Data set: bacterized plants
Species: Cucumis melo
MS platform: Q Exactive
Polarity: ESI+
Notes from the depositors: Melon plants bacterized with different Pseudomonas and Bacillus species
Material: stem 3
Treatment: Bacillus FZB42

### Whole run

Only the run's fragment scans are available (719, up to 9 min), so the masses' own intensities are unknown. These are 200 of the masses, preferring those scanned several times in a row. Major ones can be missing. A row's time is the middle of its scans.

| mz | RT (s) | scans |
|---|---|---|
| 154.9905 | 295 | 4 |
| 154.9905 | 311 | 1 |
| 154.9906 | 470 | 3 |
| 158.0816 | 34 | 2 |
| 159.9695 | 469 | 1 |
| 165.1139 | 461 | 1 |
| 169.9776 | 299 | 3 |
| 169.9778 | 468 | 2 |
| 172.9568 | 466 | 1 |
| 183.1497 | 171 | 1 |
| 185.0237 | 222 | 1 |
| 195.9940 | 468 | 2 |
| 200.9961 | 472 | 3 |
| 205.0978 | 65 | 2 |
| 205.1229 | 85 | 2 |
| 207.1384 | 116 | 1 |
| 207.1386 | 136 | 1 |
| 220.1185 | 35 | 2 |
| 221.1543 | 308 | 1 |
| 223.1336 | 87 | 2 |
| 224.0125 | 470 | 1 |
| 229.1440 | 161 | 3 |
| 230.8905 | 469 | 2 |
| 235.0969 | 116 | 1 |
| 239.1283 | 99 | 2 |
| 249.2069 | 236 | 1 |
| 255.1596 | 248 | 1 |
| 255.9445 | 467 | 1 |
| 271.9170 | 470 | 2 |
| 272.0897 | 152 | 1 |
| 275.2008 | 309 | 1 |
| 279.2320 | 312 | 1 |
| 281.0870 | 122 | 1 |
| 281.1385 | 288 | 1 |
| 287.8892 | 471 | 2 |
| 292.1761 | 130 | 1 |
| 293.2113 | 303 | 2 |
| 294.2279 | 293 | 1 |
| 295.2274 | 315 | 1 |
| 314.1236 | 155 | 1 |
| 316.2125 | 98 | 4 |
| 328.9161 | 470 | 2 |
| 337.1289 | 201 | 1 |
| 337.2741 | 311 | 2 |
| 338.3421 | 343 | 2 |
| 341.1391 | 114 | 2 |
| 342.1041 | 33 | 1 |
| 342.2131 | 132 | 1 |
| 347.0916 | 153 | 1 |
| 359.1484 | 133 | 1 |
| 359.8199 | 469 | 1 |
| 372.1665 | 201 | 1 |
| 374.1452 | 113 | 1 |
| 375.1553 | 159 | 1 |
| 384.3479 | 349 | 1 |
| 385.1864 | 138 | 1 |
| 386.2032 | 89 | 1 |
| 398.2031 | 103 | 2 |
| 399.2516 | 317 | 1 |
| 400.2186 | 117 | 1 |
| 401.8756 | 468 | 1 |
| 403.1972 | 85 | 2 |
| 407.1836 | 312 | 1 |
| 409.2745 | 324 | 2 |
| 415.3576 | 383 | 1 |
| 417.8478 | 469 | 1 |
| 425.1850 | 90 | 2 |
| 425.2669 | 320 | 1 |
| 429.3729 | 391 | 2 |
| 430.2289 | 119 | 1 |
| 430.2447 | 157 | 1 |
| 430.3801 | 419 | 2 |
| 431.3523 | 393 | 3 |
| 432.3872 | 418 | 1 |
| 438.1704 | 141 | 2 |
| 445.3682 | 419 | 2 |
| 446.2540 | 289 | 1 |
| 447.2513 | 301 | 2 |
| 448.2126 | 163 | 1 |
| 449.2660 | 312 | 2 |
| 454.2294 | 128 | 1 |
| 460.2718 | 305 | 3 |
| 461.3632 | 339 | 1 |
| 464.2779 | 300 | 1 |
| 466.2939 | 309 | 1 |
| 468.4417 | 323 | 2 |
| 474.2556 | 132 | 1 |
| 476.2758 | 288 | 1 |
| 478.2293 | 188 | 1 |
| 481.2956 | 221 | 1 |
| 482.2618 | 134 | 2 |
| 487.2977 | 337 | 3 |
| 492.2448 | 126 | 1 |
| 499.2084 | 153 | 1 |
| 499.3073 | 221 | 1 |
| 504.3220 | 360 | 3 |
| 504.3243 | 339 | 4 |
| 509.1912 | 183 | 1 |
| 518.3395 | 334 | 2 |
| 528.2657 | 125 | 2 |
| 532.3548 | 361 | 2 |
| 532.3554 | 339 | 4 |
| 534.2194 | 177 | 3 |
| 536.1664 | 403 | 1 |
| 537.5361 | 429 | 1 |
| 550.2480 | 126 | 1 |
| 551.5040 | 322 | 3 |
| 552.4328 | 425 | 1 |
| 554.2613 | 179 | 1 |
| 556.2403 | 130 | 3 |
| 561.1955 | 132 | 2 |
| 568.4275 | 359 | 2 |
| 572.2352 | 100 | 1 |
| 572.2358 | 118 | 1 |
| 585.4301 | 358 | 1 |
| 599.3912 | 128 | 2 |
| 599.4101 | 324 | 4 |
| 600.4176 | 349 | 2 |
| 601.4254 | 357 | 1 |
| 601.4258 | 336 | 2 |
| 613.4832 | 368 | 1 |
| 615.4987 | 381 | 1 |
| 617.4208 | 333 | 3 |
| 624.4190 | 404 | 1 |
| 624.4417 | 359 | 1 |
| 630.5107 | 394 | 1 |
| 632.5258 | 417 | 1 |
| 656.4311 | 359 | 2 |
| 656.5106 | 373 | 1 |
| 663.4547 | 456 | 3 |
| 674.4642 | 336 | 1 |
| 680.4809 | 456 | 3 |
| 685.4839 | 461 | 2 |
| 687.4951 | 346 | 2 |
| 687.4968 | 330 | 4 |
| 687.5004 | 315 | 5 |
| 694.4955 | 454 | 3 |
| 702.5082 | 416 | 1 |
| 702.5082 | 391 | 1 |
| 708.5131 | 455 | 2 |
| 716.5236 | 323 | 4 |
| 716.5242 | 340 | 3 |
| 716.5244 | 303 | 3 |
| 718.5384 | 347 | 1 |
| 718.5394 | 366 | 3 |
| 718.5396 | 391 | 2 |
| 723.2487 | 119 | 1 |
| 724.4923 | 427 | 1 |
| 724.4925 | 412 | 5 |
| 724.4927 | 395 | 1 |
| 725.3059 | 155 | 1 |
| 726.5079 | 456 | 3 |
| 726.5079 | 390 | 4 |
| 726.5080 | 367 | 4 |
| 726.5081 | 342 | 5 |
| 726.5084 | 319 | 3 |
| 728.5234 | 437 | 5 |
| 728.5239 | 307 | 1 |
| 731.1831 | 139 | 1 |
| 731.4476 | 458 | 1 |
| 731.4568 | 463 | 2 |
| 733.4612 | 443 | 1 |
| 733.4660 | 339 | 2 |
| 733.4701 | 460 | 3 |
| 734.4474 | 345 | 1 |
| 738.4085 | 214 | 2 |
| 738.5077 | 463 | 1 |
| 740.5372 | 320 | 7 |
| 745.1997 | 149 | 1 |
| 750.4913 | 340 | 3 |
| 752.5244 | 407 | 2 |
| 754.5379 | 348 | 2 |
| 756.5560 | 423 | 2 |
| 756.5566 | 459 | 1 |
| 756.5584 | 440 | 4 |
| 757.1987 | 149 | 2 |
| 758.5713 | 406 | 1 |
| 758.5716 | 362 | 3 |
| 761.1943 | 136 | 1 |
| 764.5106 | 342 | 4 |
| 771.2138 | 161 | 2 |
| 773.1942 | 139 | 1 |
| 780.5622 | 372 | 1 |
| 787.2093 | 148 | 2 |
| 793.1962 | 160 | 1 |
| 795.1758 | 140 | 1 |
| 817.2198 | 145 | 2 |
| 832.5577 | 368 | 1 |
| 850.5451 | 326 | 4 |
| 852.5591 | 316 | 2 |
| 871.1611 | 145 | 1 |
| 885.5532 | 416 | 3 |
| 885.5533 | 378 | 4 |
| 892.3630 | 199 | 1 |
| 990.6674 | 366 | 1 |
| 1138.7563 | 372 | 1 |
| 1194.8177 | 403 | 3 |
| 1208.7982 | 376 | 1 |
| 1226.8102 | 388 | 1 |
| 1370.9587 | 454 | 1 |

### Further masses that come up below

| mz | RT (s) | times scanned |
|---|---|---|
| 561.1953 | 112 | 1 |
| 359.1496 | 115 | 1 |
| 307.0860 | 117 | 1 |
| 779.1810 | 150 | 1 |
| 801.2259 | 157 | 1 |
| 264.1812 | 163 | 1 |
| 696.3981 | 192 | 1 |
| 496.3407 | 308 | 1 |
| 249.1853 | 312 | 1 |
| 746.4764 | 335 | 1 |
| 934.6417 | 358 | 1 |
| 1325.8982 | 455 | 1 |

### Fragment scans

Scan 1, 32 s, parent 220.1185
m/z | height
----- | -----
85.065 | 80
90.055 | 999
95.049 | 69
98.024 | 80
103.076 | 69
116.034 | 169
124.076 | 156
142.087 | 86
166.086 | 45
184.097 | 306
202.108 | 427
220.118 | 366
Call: Putatively pantothenic acid (C9H17NO5, [M+H]+): CC(C)(CO)C(O)C(=O)NCCC(=O)O.
Annotated peaks: m/z 85.065 C5H9O+; m/z 90.055 C3H8NO2+; m/z 95.049 C6H7O+; m/z 98.024 C4H4NO2+; m/z 103.076 C5H11O2+; m/z 116.034 C4H6NO3+; m/z 124.076 C7H10NO+; m/z 142.087 C7H12NO2+; m/z 166.086 C9H12NO2+; m/z 184.097 C9H14NO3+; m/z 202.108 C9H16NO4+; m/z 220.118 C9H18NO5+ (precursor)

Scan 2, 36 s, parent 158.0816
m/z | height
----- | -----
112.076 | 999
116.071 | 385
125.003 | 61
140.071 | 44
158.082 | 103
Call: C7H11NO3, seen as [M+H]+; assigned to N-acetylproline, CC(=O)N1CCCC1C(=O)O. Class: Carboxylic acids and derivatives.
Possible structures for C7H11NO3 [M+H]+ (probability): N-acetylproline, CC(=O)N1CCCC1C(=O)O: 0.92; something else: 0.08
Annotated peaks: m/z 112.076 C6H10NO+; m/z 116.071 C5H10NO2+; m/z 140.071 C7H10NO2+; m/z 158.082 C7H12NO3+ (precursor)

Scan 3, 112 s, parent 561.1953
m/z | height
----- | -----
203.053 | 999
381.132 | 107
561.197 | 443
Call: Tentatively Tanegoside (Not validated), COc1cc(C2OCC(C(OC3OC(CO)C(O)C(O)C3O)c3ccc(O)c(OC)c3)C2CO)ccc1O or a related isomer (C26H34O12, [M+Na]+).
Annotated peaks: m/z 203.053 C6H12NaO6+; m/z 381.132 C20H22NaO6+; m/z 561.197 C26H34NaO12+ (precursor)

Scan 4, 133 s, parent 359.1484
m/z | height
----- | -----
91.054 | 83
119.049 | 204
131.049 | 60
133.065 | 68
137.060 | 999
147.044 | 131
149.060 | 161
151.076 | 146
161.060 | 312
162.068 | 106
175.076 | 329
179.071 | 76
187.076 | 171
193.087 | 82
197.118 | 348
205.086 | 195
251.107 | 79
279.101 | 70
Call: Tentatively COc1cc(C(O)C(CO)Oc2ccc(C=CCO)cc2OC)ccc1O (C20H24O7, [M+H-H2O]+).
Possible structures for C20H24O7 [M+H-H2O]+ (probability): COc1cc(C(O)C(CO)Oc2ccc(C=CCO)cc2OC)ccc1O: 0.59; something else: 0.41
Annotated peaks: m/z 91.054 C7H7+; m/z 119.049 C8H7O+; m/z 131.049 C9H7O+; m/z 133.065 C9H9O+; m/z 137.060 C8H9O2+; m/z 147.044 C9H7O2+; m/z 149.060 C9H9O2+; m/z 151.076 C9H11O2+; m/z 161.060 C10H9O2+; m/z 162.068 C10H10O2+•; m/z 175.076 C11H11O2+; m/z 179.071 C10H11O3+; m/z 187.076 C12H11O2+; m/z 193.087 C11H13O3+; m/z 197.118 C11H17O3+; m/z 205.086 C12H13O3+; m/z 251.107 C17H15O2+; m/z 279.101 C18H15O3+

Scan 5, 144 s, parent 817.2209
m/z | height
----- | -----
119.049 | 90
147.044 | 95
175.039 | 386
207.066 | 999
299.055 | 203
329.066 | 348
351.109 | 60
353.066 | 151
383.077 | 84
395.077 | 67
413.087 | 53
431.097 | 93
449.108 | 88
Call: Tentatively 7-O-(6-sinapoylglucosyl)isoorientin, COc1cc(C=CC(=O)OCC2OC(Oc3cc4oc(-c5ccc(O)c(O)c5)cc(=O)c4c(O)c3C3OC(CO)C(O)C(O)C3O)C(O)C(O)C2O)cc(OC)c1O or a related isomer (C38H40O20, [M+H]+).
Possible structures for C38H40O20 [M+H]+ (probability): 7-O-(6-sinapoylglucosyl)isoorientin, COc1cc(C=CC(=O)OCC2OC(Oc3cc4oc(-c5ccc(O)c(O)c5)cc(=O)c4c(O)c3C3OC(CO)C(O)C(O)C3O)C(O)C(O)C2O)cc(OC)c1O: 0.27; something else: 0.73
Annotated peaks: m/z 119.049 C8H7O+; m/z 147.044 C9H7O2+; m/z 175.039 C10H7O3+; m/z 207.066 C11H11O4+; m/z 299.055 C16H11O6+; m/z 329.066 C17H13O7+; m/z 351.109 C17H19O8+; m/z 353.066 C19H13O7+; m/z 383.077 C20H15O8+; m/z 395.077 C21H15O8+; m/z 413.087 C21H17O9+; m/z 431.097 C21H19O10+; m/z 449.108 C21H21O11+

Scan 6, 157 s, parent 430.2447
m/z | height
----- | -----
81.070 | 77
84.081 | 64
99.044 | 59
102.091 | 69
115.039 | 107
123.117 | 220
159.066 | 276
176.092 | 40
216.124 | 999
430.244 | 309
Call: [M+H]+ of C21H35NO8, probably COC(=O)CCC(=O)OCCN1C(C)(C)CC(OC(=O)CCC(=O)OC)CC1(C)C. Class: Carboxylic acids and derivatives.
Possible structures for C21H35NO8 [M+H]+ (probability): COC(=O)CCC(=O)OCCN1C(C)(C)CC(OC(=O)CCC(=O)OC)CC1(C)C: 0.78; something else: 0.22
Annotated peaks: m/z 81.070 C6H9+; m/z 84.081 C5H10N+ tetrahydropyridinium (piperidine type); m/z 99.044 C5H7O2+; m/z 102.091 C5H12NO+; m/z 115.039 C5H7O3+; m/z 123.117 C9H15+; m/z 159.066 C7H11O4+; m/z 176.092 C7H14NO4+; m/z 216.124 C10H18NO4+; m/z 430.244 C21H36NO8+ (precursor)

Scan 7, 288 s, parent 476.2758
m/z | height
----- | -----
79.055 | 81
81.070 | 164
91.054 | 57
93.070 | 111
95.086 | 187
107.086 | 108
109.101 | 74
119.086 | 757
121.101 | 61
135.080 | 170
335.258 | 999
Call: [M+H]+ of LPE 18:3, C23H42NO7P (rule-based lipid annotation).
Annotated peaks: m/z 79.055 C6H7+; m/z 81.070 C6H9+; m/z 91.054 C7H7+; m/z 93.070 C7H9+; m/z 95.086 C7H11+; m/z 107.086 C8H11+; m/z 109.101 C8H13+; m/z 119.086 C9H11+; m/z 121.101 C9H13+; m/z 135.080 C9H11O+; m/z 335.258 C21H35O3+

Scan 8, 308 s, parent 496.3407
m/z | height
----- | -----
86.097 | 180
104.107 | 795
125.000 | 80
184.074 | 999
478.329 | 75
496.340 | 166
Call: LPC 16:0, C24H50NO7P, [M+H]+; lysophosphatidylcholine by its class-specific fragments.
Annotated peaks: m/z 86.097 C5H12N+; m/z 104.107 C5H14NO+; m/z 125.000 C2H6O4P+; m/z 184.074 C5H15NO4P+; m/z 478.329 C24H49NO6P+; m/z 496.340 C24H51NO7P+ (precursor)

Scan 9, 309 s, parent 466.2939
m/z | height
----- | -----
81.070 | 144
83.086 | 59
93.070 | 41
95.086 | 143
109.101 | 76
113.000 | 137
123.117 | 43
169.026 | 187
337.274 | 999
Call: Tentatively CCCCCC=CCC=CCCCCCCCC(=O)OCC(O)COP(=O)(O)OC or a related isomer (C22H41O7P, [M+NH4]+).
Annotated peaks: m/z 81.070 C6H9+; m/z 83.086 C6H11+; m/z 93.070 C7H9+; m/z 95.086 C7H11+; m/z 109.101 C8H13+; m/z 113.000 CH6O4P+; m/z 123.117 C9H15+; m/z 169.026 C4H10O5P+; m/z 337.274 C21H37O3+

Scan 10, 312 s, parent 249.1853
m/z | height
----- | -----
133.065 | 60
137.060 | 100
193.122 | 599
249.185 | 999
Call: Tentatively 3',5'-Bis(tert-butyl)-4'-hydroxyacetophenone, CC(=O)c1cc(C(C)(C)C)c(O)c(C(C)(C)C)c1 (C16H24O2, [M+H]+).
Possible structures for C16H24O2 [M+H]+ (probability): 3',5'-Bis(tert-butyl)-4'-hydroxyacetophenone, CC(=O)c1cc(C(C)(C)C)c(O)c(C(C)(C)C)c1: 0.59; 2,5-bis(3-methylbutyl)cyclohexa-2,5-diene-1,4-dione, CC(C)CCC1=CC(=O)C(CCC(C)C)=CC1=O: 0.05; 1-(3,5-dibutyl-4-hydroxyphenyl)ethanone, CCCCc1cc(C(C)=O)cc(CCCC)c1O: 0.03; something else: 0.33
Annotated peaks: m/z 133.065 C9H9O+; m/z 137.060 C8H9O2+; m/z 193.122 C12H17O2+; m/z 249.185 C16H25O2+ (precursor)

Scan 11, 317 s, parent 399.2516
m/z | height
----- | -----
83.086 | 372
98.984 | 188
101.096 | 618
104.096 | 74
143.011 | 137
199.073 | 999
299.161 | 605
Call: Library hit: Tri(butoxyethyl)phosphate; C18H39O7P; [M+H]+; CCCCOCCOP(=O)(OCCOCCCC)OCCOCCCC. Compound class: Organic acids and derivatives > Organic phosphoric acids and derivatives.
Annotated peaks: m/z 83.086 C6H11+; m/z 98.984 H4O4P+; m/z 101.096 C6H13O+; m/z 143.011 C2H8O5P+; m/z 199.073 C6H16O5P+; m/z 299.161 C12H28O6P+

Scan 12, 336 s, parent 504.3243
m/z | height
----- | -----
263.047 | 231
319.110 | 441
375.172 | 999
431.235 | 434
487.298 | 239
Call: Tentatively CC(C)(C)c1cc2c(c(C(C)(C)C)c1)OP(=O)(O)Oc1c(cc(C(C)(C)C)cc1C(C)(C)C)C2 (C29H43O4P, [M+NH4]+).
Possible structures for C29H43O4P [M+NH4]+ (probability): CC(C)(C)c1cc2c(c(C(C)(C)C)c1)OP(=O)(O)Oc1c(cc(C(C)(C)C)cc1C(C)(C)C)C2: 0.63; something else: 0.37
Annotated peaks: m/z 263.047 C13H12O4P+; m/z 319.110 C17H20O4P+; m/z 375.172 C21H28O4P+; m/z 431.235 C25H36O4P+; m/z 487.298 C29H44O4P+

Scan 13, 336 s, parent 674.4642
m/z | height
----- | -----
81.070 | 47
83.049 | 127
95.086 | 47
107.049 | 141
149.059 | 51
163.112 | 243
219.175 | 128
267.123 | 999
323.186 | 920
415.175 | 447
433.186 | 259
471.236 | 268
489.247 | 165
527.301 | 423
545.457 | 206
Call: [M+NH4]+ of C39H60O8, probably CC(C)(C)c1cc(CCC(=O)OCC(CO)(CO)COC(=O)CCc2cc(C(C)(C)C)c(O)c(C(C)(C)C)c2)cc(C(C)(C)C)c1O. Class: Benzene and substituted derivatives.
Possible structures for C39H60O8 [M+NH4]+ (probability): CC(C)(C)c1cc(CCC(=O)OCC(CO)(CO)COC(=O)CCc2cc(C(C)(C)C)c(O)c(C(C)(C)C)c2)cc(C(C)(C)C)c1O: 0.76; something else: 0.24
Annotated peaks: m/z 81.070 C6H9+; m/z 83.049 C5H7O+; m/z 95.086 C7H11+; m/z 107.049 C7H7O+ hydroxybenzyl; m/z 149.059 C9H9O2+; m/z 163.112 C11H15O+; m/z 219.175 C15H23O+; m/z 267.123 C14H19O5+; m/z 323.186 C18H27O5+; m/z 433.186 C23H29O8+; m/z 489.247 C27H37O8+; m/z 545.457 C35H61O4+

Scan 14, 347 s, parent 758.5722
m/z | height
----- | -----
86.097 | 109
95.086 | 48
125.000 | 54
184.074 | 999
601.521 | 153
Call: Fragments are those of a phosphatidylcholine. Mass fits PC 34:2, C42H80NO8P, as [M+H]+.
Annotated peaks: m/z 86.097 C5H12N+; m/z 95.086 C7H11+; m/z 125.000 C2H6O4P+; m/z 184.074 C5H15NO4P+; m/z 601.521 C39H69O4+

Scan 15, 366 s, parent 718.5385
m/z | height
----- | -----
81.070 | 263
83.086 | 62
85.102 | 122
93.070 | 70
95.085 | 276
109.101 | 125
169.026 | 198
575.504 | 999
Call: Tentatively 1-palmitoyl-2-linoleoyl-glycero-3-phosphoethanol, CCCCCC=CCC=CCCCCCCCC(=O)OC(COC(=O)CCCCCCCCCCCCCCC)COP(=O)(O)OCC or a related isomer (C39H73O8P, [M+NH4]+). Class: Glycerophospholipids.
Annotated peaks: m/z 81.070 C6H9+; m/z 83.086 C6H11+; m/z 85.102 C6H13+; m/z 93.070 C7H9+; m/z 95.085 C7H11+; m/z 109.101 C8H13+; m/z 169.026 C4H10O5P+; m/z 575.504 C37H67O4+

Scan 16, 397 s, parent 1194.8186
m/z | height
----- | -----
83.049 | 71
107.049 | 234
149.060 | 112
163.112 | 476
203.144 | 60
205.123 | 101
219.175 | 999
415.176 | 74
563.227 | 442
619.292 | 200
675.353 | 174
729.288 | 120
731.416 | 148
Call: [M+NH4]+ of C73H108O12, probably Antioxidant 1010, CC(C)(C)c1cc(CCC(=O)OCC(COC(=O)CCc2cc(C(C)(C)C)c(O)c(C(C)(C)C)c2)(COC(=O)CCc2cc(C(C)(C)C)c(O)c(C(C)(C)C)c2)COC(=O)CCc2cc(C(C)(C)C)c(O)c(C(C)(C)C)c2)cc(C(C)(C)C)c1O.
Possible structures for C73H108O12 [M+NH4]+ (probability): Antioxidant 1010, CC(C)(C)c1cc(CCC(=O)OCC(COC(=O)CCc2cc(C(C)(C)C)c(O)c(C(C)(C)C)c2)(COC(=O)CCc2cc(C(C)(C)C)c(O)c(C(C)(C)C)c2)COC(=O)CCc2cc(C(C)(C)C)c(O)c(C(C)(C)C)c2)cc(C(C)(C)C)c1O: 0.85; something else: 0.15
Annotated peaks: m/z 83.049 C5H7O+; m/z 107.049 C7H7O+ hydroxybenzyl; m/z 149.060 C9H9O2+; m/z 163.112 C11H15O+; m/z 203.144 C14H19O+; m/z 205.123 C13H17O2+; m/z 219.175 C15H23O+; m/z 415.176 C23H27O7+; m/z 675.353 C40H51O9+; m/z 729.288 C41H45O12+; m/z 731.416 C44H59O9+

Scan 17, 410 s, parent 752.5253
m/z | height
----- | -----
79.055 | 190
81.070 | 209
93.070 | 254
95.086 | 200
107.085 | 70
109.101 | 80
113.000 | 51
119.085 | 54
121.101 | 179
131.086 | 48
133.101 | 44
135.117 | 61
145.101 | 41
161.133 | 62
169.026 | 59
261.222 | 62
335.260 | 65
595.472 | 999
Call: Tentatively CCC=CCC=CCC=CCC=CCCCCC(=O)OC(COC(=O)CCCCCCCC=CCC=CCCCCCC)COP(=O)(O)OCC or a related isomer (C42H71O8P, [M+NH4]+).
Annotated peaks: m/z 79.055 C6H7+; m/z 81.070 C6H9+; m/z 93.070 C7H9+; m/z 95.086 C7H11+; m/z 107.085 C8H11+; m/z 109.101 C8H13+; m/z 113.000 CH6O4P+; m/z 119.085 C9H11+; m/z 121.101 C9H13+; m/z 131.086 C10H11+; m/z 133.101 C10H13+; m/z 135.117 C10H15+; m/z 145.101 C11H13+; m/z 161.133 C12H17+; m/z 169.026 C4H10O5P+; m/z 261.222 C18H29O+; m/z 335.260 C21H35O3+

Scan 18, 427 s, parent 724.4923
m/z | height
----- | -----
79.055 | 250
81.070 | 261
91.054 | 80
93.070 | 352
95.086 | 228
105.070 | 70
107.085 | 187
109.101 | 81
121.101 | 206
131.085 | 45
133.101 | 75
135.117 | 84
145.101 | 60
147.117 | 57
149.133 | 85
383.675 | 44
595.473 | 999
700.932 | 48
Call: Likely CCC=CCC=CCC=CCCCCCCCC(=O)OCC(COP(=O)(O)OC)OC(=O)CCCCCCCC=CCC=CCC=CCC or a close isomer (C40H67O8P, [M+NH4]+).
Annotated peaks: m/z 79.055 C6H7+; m/z 81.070 C6H9+; m/z 91.054 C7H7+; m/z 93.070 C7H9+; m/z 95.086 C7H11+; m/z 105.070 C8H9+; m/z 107.085 C8H11+; m/z 109.101 C8H13+; m/z 121.101 C9H13+; m/z 131.085 C10H11+; m/z 133.101 C10H13+; m/z 135.117 C10H15+; m/z 145.101 C11H13+; m/z 147.117 C11H15+; m/z 149.133 C11H17+

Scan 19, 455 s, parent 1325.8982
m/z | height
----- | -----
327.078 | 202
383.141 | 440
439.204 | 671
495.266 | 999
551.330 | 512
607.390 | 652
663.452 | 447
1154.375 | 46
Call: Tentatively Tris(2,4-di-tert-butylphenyl)phosphate, CC(C)(C)c1ccc(OP(=O)(Oc2ccc(C(C)(C)C)cc2C(C)(C)C)Oc2ccc(C(C)(C)C)cc2C(C)(C)C)c(C(C)(C)C)c1 (C42H63O4P, [2M+H]+). Another ion of the same compound would help confirm this.
Annotated peaks: m/z 327.078 C18H16O4P+; m/z 383.141 C22H24O4P+

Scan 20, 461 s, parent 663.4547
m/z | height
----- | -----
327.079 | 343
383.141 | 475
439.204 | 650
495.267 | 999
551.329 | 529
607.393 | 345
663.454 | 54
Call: Appears at about the same time as scan 19, and together they fit one molecule, C42H63O4P, as [2M+H]+ there and [M+H]+ here. [M+H]+ of C42H63O4P, probably Tris(2,4-di-tert-butylphenyl)phosphate, CC(C)(C)c1ccc(OP(=O)(Oc2ccc(C(C)(C)C)cc2C(C)(C)C)Oc2ccc(C(C)(C)C)cc2C(C)(C)C)c(C(C)(C)C)c1. Class: Organic phosphoric acids and derivatives.
Possible structures for C42H63O4P [M+H]+ (probability): Tris(2,4-di-tert-butylphenyl)phosphate, CC(C)(C)c1ccc(OP(=O)(Oc2ccc(C(C)(C)C)cc2C(C)(C)C)Oc2ccc(C(C)(C)C)cc2C(C)(C)C)c(C(C)(C)C)c1: 0.77; tris(3,5-ditert-butylphenyl) phosphate, CC(C)(C)c1cc(OP(=O)(Oc2cc(C(C)(C)C)cc(C(C)(C)C)c2)Oc2cc(C(C)(C)C)cc(C(C)(C)C)c2)cc(C(C)(C)C)c1: 0.04; something else: 0.19
Annotated peaks: m/z 327.079 C18H16O4P+; m/z 383.141 C22H24O4P+; m/z 439.204 C26H32O4P+; m/z 495.267 C30H40O4P+; m/z 551.329 C34H48O4P+; m/z 607.393 C38H56O4P+; m/z 663.454 C42H64O4P+ (precursor)

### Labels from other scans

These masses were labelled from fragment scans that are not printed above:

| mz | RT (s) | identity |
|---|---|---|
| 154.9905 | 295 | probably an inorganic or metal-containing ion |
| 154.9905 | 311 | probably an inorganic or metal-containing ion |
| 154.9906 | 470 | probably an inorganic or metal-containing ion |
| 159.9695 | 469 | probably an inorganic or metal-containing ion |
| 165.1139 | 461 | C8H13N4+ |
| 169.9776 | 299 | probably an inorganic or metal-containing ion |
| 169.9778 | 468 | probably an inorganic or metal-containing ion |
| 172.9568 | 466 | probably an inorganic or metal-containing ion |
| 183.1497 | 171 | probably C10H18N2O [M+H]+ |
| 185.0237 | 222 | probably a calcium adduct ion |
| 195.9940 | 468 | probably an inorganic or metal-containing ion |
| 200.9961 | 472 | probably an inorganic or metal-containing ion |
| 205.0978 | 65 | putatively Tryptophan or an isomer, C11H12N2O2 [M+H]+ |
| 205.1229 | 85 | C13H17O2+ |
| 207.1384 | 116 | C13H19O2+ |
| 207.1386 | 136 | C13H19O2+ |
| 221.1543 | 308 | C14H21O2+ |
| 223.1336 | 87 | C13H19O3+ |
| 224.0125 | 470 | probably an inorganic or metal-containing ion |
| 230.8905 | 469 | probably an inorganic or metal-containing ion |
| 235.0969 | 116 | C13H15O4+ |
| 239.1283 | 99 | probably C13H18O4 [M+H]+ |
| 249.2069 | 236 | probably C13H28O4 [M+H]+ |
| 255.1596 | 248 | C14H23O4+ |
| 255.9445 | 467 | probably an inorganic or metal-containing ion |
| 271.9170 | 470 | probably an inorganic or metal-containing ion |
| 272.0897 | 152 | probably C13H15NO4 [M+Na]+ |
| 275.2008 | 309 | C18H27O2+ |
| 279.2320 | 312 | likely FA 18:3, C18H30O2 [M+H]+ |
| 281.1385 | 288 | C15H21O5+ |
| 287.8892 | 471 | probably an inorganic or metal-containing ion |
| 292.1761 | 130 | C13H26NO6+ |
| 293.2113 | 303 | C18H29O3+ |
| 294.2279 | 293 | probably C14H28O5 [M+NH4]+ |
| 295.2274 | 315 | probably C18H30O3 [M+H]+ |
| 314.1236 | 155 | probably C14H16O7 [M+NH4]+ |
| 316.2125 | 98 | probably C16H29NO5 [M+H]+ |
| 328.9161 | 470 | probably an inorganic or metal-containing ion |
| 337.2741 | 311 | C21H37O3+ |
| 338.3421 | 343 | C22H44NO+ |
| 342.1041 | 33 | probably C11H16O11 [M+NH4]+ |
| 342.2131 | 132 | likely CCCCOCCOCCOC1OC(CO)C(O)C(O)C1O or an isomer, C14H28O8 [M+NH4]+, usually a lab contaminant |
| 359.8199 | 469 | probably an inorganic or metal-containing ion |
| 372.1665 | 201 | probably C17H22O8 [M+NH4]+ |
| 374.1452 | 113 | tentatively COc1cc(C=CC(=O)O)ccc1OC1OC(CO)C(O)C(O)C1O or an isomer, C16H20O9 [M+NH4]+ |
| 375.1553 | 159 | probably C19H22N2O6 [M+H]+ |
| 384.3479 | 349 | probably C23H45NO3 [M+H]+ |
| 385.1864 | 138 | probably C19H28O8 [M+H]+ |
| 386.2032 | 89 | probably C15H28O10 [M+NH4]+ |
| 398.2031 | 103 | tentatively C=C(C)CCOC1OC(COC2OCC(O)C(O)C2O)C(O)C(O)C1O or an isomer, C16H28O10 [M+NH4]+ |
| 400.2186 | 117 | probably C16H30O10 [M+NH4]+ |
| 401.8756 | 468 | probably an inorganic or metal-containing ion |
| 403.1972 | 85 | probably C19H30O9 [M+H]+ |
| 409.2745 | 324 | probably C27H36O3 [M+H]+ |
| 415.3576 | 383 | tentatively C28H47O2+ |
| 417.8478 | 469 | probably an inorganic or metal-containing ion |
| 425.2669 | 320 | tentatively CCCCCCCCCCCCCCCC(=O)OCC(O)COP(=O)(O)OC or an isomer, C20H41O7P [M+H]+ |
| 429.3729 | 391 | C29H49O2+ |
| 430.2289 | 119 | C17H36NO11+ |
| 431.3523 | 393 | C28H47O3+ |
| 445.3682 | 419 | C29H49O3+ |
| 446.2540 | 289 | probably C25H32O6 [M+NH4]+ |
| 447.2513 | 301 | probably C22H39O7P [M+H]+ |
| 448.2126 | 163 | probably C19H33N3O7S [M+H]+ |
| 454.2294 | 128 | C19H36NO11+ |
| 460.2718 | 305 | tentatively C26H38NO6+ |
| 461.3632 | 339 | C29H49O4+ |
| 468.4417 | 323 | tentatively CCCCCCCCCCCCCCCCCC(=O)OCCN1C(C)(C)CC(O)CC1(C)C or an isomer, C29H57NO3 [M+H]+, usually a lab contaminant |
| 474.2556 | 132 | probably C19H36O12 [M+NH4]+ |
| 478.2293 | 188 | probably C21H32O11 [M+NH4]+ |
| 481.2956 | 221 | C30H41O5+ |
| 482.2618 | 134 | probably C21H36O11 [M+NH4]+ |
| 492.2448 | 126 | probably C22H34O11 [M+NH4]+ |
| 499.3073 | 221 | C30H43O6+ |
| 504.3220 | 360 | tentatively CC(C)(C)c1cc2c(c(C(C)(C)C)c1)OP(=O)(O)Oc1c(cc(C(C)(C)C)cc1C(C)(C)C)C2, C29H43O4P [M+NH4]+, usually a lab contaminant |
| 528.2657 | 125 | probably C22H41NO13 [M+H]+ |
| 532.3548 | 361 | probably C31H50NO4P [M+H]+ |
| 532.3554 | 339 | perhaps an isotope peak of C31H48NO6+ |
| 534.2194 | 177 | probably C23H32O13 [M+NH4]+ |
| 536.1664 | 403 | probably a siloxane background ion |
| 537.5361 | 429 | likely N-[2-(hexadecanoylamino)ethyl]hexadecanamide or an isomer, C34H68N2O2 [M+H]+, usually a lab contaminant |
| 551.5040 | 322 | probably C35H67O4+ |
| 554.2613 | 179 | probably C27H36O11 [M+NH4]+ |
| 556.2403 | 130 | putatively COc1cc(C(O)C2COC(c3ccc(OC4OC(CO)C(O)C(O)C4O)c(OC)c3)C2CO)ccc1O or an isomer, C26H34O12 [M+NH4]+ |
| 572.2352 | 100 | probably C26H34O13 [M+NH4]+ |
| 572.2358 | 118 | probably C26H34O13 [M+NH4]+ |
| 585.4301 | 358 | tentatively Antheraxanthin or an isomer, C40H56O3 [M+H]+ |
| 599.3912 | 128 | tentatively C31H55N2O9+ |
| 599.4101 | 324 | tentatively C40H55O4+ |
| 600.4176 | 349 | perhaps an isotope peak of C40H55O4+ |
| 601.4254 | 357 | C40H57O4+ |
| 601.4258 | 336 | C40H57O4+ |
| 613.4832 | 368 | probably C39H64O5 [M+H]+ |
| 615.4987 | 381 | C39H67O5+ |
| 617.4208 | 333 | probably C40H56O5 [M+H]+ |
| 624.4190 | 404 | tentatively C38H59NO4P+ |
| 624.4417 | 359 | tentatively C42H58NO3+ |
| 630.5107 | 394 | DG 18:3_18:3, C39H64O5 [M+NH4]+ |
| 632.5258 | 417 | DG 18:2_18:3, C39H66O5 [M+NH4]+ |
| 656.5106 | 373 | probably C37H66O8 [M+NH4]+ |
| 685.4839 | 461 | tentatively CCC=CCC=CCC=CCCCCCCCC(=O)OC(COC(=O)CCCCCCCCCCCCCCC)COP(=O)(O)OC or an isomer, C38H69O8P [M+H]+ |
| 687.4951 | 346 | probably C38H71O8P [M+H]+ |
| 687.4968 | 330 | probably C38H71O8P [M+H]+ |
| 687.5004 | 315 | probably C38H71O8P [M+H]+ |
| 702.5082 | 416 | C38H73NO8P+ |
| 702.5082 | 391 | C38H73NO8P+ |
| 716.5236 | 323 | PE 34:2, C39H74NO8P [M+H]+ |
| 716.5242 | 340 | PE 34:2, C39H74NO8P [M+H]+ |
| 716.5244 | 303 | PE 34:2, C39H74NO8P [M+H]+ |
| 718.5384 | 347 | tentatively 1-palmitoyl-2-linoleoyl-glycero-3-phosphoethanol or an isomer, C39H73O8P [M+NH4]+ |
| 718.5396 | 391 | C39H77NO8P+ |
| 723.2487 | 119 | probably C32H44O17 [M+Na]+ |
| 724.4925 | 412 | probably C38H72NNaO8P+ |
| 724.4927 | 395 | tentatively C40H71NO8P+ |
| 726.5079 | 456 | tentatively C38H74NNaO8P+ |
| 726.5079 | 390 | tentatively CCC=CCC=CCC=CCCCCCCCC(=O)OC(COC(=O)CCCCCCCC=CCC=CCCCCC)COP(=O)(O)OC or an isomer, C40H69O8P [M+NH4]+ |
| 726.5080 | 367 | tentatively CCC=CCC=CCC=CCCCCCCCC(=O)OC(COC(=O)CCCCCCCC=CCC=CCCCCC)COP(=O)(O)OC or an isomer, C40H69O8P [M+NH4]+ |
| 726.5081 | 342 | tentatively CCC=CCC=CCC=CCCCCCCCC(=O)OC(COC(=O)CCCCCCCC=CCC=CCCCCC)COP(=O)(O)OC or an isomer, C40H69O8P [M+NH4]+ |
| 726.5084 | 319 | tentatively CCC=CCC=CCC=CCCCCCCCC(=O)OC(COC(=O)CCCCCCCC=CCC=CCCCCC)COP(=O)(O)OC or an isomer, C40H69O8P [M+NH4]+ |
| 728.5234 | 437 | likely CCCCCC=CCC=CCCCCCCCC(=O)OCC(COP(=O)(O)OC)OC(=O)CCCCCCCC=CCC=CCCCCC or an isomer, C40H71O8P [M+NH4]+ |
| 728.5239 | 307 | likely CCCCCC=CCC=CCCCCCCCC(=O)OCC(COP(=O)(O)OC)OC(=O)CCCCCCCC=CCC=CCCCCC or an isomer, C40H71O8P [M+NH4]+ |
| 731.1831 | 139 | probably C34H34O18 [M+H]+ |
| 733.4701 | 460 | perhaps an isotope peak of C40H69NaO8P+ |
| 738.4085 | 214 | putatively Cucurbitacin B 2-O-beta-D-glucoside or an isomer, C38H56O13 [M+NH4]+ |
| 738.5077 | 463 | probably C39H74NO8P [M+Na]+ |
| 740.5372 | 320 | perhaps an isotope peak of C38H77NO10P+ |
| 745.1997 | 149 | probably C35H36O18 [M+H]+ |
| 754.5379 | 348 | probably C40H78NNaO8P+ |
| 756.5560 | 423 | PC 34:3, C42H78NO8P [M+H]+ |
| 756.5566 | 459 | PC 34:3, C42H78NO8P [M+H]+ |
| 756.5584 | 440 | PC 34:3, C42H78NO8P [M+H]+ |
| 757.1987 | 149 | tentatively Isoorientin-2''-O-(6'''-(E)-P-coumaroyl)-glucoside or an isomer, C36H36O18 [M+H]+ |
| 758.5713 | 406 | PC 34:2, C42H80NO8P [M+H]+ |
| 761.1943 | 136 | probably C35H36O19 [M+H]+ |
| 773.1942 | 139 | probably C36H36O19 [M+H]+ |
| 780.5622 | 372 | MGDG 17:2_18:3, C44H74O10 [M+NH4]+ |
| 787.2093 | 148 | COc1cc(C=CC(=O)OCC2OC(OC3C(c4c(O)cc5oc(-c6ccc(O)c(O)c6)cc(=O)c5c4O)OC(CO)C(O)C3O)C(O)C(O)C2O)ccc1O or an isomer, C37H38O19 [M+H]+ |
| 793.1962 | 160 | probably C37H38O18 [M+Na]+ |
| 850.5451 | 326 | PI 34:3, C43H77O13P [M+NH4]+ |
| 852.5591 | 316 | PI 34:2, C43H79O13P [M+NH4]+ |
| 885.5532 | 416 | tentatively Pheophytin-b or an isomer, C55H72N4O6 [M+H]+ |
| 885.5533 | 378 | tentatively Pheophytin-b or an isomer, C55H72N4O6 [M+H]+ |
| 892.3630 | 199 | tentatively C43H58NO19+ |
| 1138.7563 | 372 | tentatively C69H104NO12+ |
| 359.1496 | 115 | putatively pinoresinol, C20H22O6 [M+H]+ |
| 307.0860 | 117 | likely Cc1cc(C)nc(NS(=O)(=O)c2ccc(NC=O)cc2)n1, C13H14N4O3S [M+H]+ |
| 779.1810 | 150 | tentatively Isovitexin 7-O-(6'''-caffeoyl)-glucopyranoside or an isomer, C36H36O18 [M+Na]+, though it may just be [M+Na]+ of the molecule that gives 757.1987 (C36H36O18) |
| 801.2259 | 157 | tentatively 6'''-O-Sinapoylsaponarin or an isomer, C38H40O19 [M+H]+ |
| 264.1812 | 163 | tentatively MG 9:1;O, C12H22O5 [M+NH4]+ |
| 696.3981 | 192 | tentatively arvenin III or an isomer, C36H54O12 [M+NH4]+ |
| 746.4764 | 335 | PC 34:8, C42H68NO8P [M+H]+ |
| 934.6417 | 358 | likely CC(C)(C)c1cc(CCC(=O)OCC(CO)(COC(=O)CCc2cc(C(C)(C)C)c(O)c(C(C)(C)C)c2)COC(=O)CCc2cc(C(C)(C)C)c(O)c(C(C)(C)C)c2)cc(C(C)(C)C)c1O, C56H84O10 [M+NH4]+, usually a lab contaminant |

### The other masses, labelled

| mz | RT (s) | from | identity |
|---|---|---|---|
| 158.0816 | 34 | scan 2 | N-acetylproline, C7H11NO3 [M+H]+ |
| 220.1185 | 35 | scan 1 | putatively pantothenic acid, C9H17NO5 [M+H]+ |
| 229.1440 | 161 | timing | probably [M+H-H2O]+ of the molecule that gives 264.1812 (tentatively MG 9:1;O) |
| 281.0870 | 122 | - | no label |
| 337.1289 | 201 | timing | probably [M+H-H2O]+ of the molecule that gives 372.1665 (C17H22O8) |
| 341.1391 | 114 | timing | probably [M+H-H2O]+ of the molecule that gives 359.1496 (putatively pinoresinol) |
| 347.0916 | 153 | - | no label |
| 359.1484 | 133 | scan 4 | tentatively COc1cc(C(O)C(CO)Oc2ccc(C=CCO)cc2OC)ccc1O, C20H24O7 [M+H-H2O]+ |
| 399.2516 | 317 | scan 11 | putatively Tri(butoxyethyl)phosphate, C18H39O7P [M+H]+, usually a lab contaminant |
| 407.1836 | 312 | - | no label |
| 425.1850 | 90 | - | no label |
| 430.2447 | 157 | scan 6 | likely COC(=O)CCC(=O)OCCN1C(C)(C)CC(OC(=O)CCC(=O)OC)CC1(C)C, C21H35NO8 [M+H]+, usually a lab contaminant |
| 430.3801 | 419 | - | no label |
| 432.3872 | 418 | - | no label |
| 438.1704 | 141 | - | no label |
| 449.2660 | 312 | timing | probably [M+H]+ of the molecule that gives 466.2939 (tentatively CCCCCC=CCC=CCCCCCCCC(=O)OCC(O)COP(=O)(O)OC or an isomer) |
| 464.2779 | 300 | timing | probably [M+NH4]+ of the molecule that gives 447.2513 (C22H39O7P) |
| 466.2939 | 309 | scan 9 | tentatively CCCCCC=CCC=CCCCCCCCC(=O)OCC(O)COP(=O)(O)OC or an isomer, C22H41O7P [M+NH4]+ |
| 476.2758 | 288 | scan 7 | LPE 18:3, C23H42NO7P [M+H]+ |
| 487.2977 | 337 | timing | probably [M+H]+ of the molecule that gives 504.3243 (C29H43O4P), usually a lab contaminant |
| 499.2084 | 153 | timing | probably [2M+H]+ of the molecule that gives 272.0897 (C13H15NO4) |
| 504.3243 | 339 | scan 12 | tentatively CC(C)(C)c1cc2c(c(C(C)(C)C)c1)OP(=O)(O)Oc1c(cc(C(C)(C)C)cc1C(C)(C)C)C2, C29H43O4P [M+NH4]+, usually a lab contaminant |
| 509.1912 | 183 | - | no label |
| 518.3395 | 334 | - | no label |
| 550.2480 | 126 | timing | probably [M+Na]+ of the molecule that gives 528.2657 (C22H41NO13) |
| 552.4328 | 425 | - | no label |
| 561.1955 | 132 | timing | probably [M+Na]+ of the molecule that gives 556.2403 (C26H34O12) |
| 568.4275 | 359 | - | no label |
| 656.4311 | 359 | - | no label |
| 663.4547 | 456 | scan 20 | likely Tris(2,4-di-tert-butylphenyl)phosphate, C42H63O4P [M+H]+, usually a lab contaminant |
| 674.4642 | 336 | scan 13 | likely CC(C)(C)c1cc(CCC(=O)OCC(CO)(CO)COC(=O)CCc2cc(C(C)(C)C)c(O)c(C(C)(C)C)c2)cc(C(C)(C)C)c1O, C39H60O8 [M+NH4]+, usually a lab contaminant |
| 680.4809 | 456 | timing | probably [M+NH4]+ of the molecule that gives 663.4547 (likely Tris(2,4-di-tert-butylphenyl)phosphate), usually a lab contaminant |
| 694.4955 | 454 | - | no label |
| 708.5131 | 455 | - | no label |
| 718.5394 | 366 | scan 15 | tentatively 1-palmitoyl-2-linoleoyl-glycero-3-phosphoethanol or an isomer, C39H73O8P [M+NH4]+ |
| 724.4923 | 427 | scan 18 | likely CCC=CCC=CCC=CCCCCCCCC(=O)OCC(COP(=O)(O)OC)OC(=O)CCCCCCCC=CCC=CCC=CCC or an isomer, C40H67O8P [M+NH4]+ |
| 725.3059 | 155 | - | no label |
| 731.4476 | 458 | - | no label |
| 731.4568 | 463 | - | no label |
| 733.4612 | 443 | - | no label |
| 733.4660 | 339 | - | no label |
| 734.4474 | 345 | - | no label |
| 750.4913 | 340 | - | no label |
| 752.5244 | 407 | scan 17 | tentatively CCC=CCC=CCC=CCC=CCCCCC(=O)OC(COC(=O)CCCCCCCC=CCC=CCCCCCC)COP(=O)(O)OCC or an isomer, C42H71O8P [M+NH4]+ |
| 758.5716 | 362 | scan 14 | PC 34:2, C42H80NO8P [M+H]+ |
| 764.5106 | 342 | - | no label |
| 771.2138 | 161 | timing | probably [M+H]+ of the molecule that gives 793.1962 (C37H38O18) |
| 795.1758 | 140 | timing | probably [M+Na]+ of the molecule that gives 773.1942 (C36H36O19) |
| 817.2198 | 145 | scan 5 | tentatively 7-O-(6-sinapoylglucosyl)isoorientin or an isomer, C38H40O20 [M+H]+ |
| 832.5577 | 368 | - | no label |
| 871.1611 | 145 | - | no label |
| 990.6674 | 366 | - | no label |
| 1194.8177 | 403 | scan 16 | likely Antioxidant 1010, C73H108O12 [M+NH4]+, usually a lab contaminant |
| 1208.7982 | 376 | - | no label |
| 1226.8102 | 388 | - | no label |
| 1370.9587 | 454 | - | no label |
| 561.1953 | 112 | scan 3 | tentatively Tanegoside (Not validated) or an isomer, C26H34O12 [M+Na]+ |
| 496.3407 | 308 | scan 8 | LPC 16:0, C24H50NO7P [M+H]+ |
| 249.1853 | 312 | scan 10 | tentatively 3',5'-Bis(tert-butyl)-4'-hydroxyacetophenone, C16H24O2 [M+H]+, usually a lab contaminant |
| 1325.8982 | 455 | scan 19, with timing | probably [2M+H]+ of the molecule that gives 663.4547 (likely Tris(2,4-di-tert-butylphenyl)phosphate), usually a lab contaminant |

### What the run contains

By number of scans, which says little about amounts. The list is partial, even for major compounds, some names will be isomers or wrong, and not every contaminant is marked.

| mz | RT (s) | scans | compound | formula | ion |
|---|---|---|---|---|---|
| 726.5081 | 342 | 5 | tentatively CCC=CCC=CCC=CCCCCCCCC(=O)OC(COC(=O)CCCCCCCC=CCC=CCCCCC)COP(=O)(O)OC or an isomer | C40H69O8P | [M+NH4]+ |
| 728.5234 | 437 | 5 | likely CCCCCC=CCC=CCCCCCCCC(=O)OCC(COP(=O)(O)OC)OC(=O)CCCCCCCC=CCC=CCCCCC or an isomer | C40H71O8P | [M+NH4]+ |
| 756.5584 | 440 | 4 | PC 34:3 | C42H78NO8P | [M+H]+ |
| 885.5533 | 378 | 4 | tentatively Pheophytin-b or an isomer | C55H72N4O6 | [M+H]+ |
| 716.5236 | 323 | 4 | PE 34:2 | C39H74NO8P | [M+H]+ |
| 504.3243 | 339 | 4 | tentatively CC(C)(C)c1cc2c(c(C(C)(C)C)c1)OP(=O)(O)Oc1c(cc(C(C)(C)C)cc1C(C)(C)C)C2, usually a lab contaminant | C29H43O4P | [M+NH4]+ |
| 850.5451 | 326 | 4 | PI 34:3 | C43H77O13P | [M+NH4]+ |
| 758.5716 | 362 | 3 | PC 34:2 | C42H80NO8P | [M+H]+ |
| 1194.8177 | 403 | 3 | likely Antioxidant 1010, usually a lab contaminant | C73H108O12 | [M+NH4]+ |
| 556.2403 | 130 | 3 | putatively COc1cc(C(O)C2COC(c3ccc(OC4OC(CO)C(O)C(O)C4O)c(OC)c3)C2CO)ccc1O or an isomer | C26H34O12 | [M+NH4]+ |
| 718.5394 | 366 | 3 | tentatively 1-palmitoyl-2-linoleoyl-glycero-3-phosphoethanol or an isomer | C39H73O8P | [M+NH4]+ |
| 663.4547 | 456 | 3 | likely Tris(2,4-di-tert-butylphenyl)phosphate, usually a lab contaminant | C42H63O4P | [M+H]+ |
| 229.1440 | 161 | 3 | tentatively MG 9:1;O | C12H22O5 | probably [M+H-H2O]+ |
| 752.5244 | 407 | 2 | tentatively CCC=CCC=CCC=CCC=CCCCCC(=O)OC(COC(=O)CCCCCCCC=CCC=CCCCCCC)COP(=O)(O)OCC or an isomer | C42H71O8P | [M+NH4]+ |
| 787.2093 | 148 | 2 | COc1cc(C=CC(=O)OCC2OC(OC3C(c4c(O)cc5oc(-c6ccc(O)c(O)c6)cc(=O)c5c4O)OC(CO)C(O)C3O)C(O)C(O)C2O)ccc1O or an isomer | C37H38O19 | [M+H]+ |
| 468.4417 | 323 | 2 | tentatively CCCCCCCCCCCCCCCCCC(=O)OCCN1C(C)(C)CC(O)CC1(C)C or an isomer, usually a lab contaminant | C29H57NO3 | [M+H]+ |
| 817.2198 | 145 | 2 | tentatively 7-O-(6-sinapoylglucosyl)isoorientin or an isomer | C38H40O20 | [M+H]+ |
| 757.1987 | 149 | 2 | tentatively Isoorientin-2''-O-(6'''-(E)-P-coumaroyl)-glucoside or an isomer | C36H36O18 | [M+H]+ |
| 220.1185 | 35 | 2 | putatively pantothenic acid | C9H17NO5 | [M+H]+ |
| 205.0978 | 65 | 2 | putatively Tryptophan or an isomer | C11H12N2O2 | [M+H]+ |
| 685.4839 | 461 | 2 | tentatively CCC=CCC=CCC=CCCCCCCCC(=O)OC(COC(=O)CCCCCCCCCCCCCCC)COP(=O)(O)OC or an isomer | C38H69O8P | [M+H]+ |
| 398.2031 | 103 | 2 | tentatively C=C(C)CCOC1OC(COC2OCC(O)C(O)C2O)C(O)C(O)C1O or an isomer | C16H28O10 | [M+NH4]+ |
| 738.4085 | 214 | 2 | putatively Cucurbitacin B 2-O-beta-D-glucoside or an isomer | C38H56O13 | [M+NH4]+ |
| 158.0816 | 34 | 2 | N-acetylproline | C7H11NO3 | [M+H]+ |
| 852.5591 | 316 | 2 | PI 34:2 | C43H79O13P | [M+NH4]+ |
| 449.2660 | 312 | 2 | tentatively CCCCCC=CCC=CCCCCCCCC(=O)OCC(O)COP(=O)(O)OC or an isomer | C22H41O7P | probably [M+H]+ |
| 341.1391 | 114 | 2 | putatively pinoresinol | C20H22O6 | probably [M+H-H2O]+ |
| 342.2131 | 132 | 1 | likely CCCCOCCOCCOC1OC(CO)C(O)C(O)C1O or an isomer, usually a lab contaminant | C14H28O8 | [M+NH4]+ |
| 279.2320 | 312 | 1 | likely FA 18:3 | C18H30O2 | [M+H]+ |
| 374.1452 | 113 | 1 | tentatively COc1cc(C=CC(=O)O)ccc1OC1OC(CO)C(O)C(O)C1O or an isomer | C16H20O9 | [M+NH4]+ |
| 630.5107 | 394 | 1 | DG 18:3_18:3 | C39H64O5 | [M+NH4]+ |
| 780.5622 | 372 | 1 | MGDG 17:2_18:3 | C44H74O10 | [M+NH4]+ |
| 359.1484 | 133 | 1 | tentatively COc1cc(C(O)C(CO)Oc2ccc(C=CCO)cc2OC)ccc1O | C20H24O7 | [M+H-H2O]+ |
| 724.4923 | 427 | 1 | likely CCC=CCC=CCC=CCCCCCCCC(=O)OCC(COP(=O)(O)OC)OC(=O)CCCCCCCC=CCC=CCC=CCC or an isomer | C40H67O8P | [M+NH4]+ |
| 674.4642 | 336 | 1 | likely CC(C)(C)c1cc(CCC(=O)OCC(CO)(CO)COC(=O)CCc2cc(C(C)(C)C)c(O)c(C(C)(C)C)c2)cc(C(C)(C)C)c1O, usually a lab contaminant | C39H60O8 | [M+NH4]+ |
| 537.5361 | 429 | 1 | likely N-[2-(hexadecanoylamino)ethyl]hexadecanamide or an isomer, usually a lab contaminant | C34H68N2O2 | [M+H]+ |
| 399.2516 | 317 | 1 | putatively Tri(butoxyethyl)phosphate, usually a lab contaminant | C18H39O7P | [M+H]+ |
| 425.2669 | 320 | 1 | tentatively CCCCCCCCCCCCCCCC(=O)OCC(O)COP(=O)(O)OC or an isomer | C20H41O7P | [M+H]+ |
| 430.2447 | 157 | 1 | likely COC(=O)CCC(=O)OCCN1C(C)(C)CC(OC(=O)CCC(=O)OC)CC1(C)C, usually a lab contaminant | C21H35NO8 | [M+H]+ |
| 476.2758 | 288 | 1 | LPE 18:3 | C23H42NO7P | [M+H]+ |
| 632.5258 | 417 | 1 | DG 18:2_18:3 | C39H66O5 | [M+NH4]+ |
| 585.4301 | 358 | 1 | tentatively Antheraxanthin or an isomer | C40H56O3 | [M+H]+ |
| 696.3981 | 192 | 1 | tentatively arvenin III or an isomer | C36H54O12 | [M+NH4]+ |
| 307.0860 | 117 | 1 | likely Cc1cc(C)nc(NS(=O)(=O)c2ccc(NC=O)cc2)n1 | C13H14N4O3S | [M+H]+ |
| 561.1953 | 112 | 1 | tentatively Tanegoside (Not validated) or an isomer | C26H34O12 | [M+Na]+ |
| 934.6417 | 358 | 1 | likely CC(C)(C)c1cc(CCC(=O)OCC(CO)(COC(=O)CCc2cc(C(C)(C)C)c(O)c(C(C)(C)C)c2)COC(=O)CCc2cc(C(C)(C)C)c(O)c(C(C)(C)C)c2)cc(C(C)(C)C)c1O, usually a lab contaminant | C56H84O10 | [M+NH4]+ |
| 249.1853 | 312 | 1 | tentatively 3',5'-Bis(tert-butyl)-4'-hydroxyacetophenone, usually a lab contaminant | C16H24O2 | [M+H]+ |
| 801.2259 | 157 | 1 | tentatively 6'''-O-Sinapoylsaponarin or an isomer | C38H40O19 | [M+H]+ |
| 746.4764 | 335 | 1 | PC 34:8 | C42H68NO8P | [M+H]+ |
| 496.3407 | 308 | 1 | LPC 16:0 | C24H50NO7P | [M+H]+ |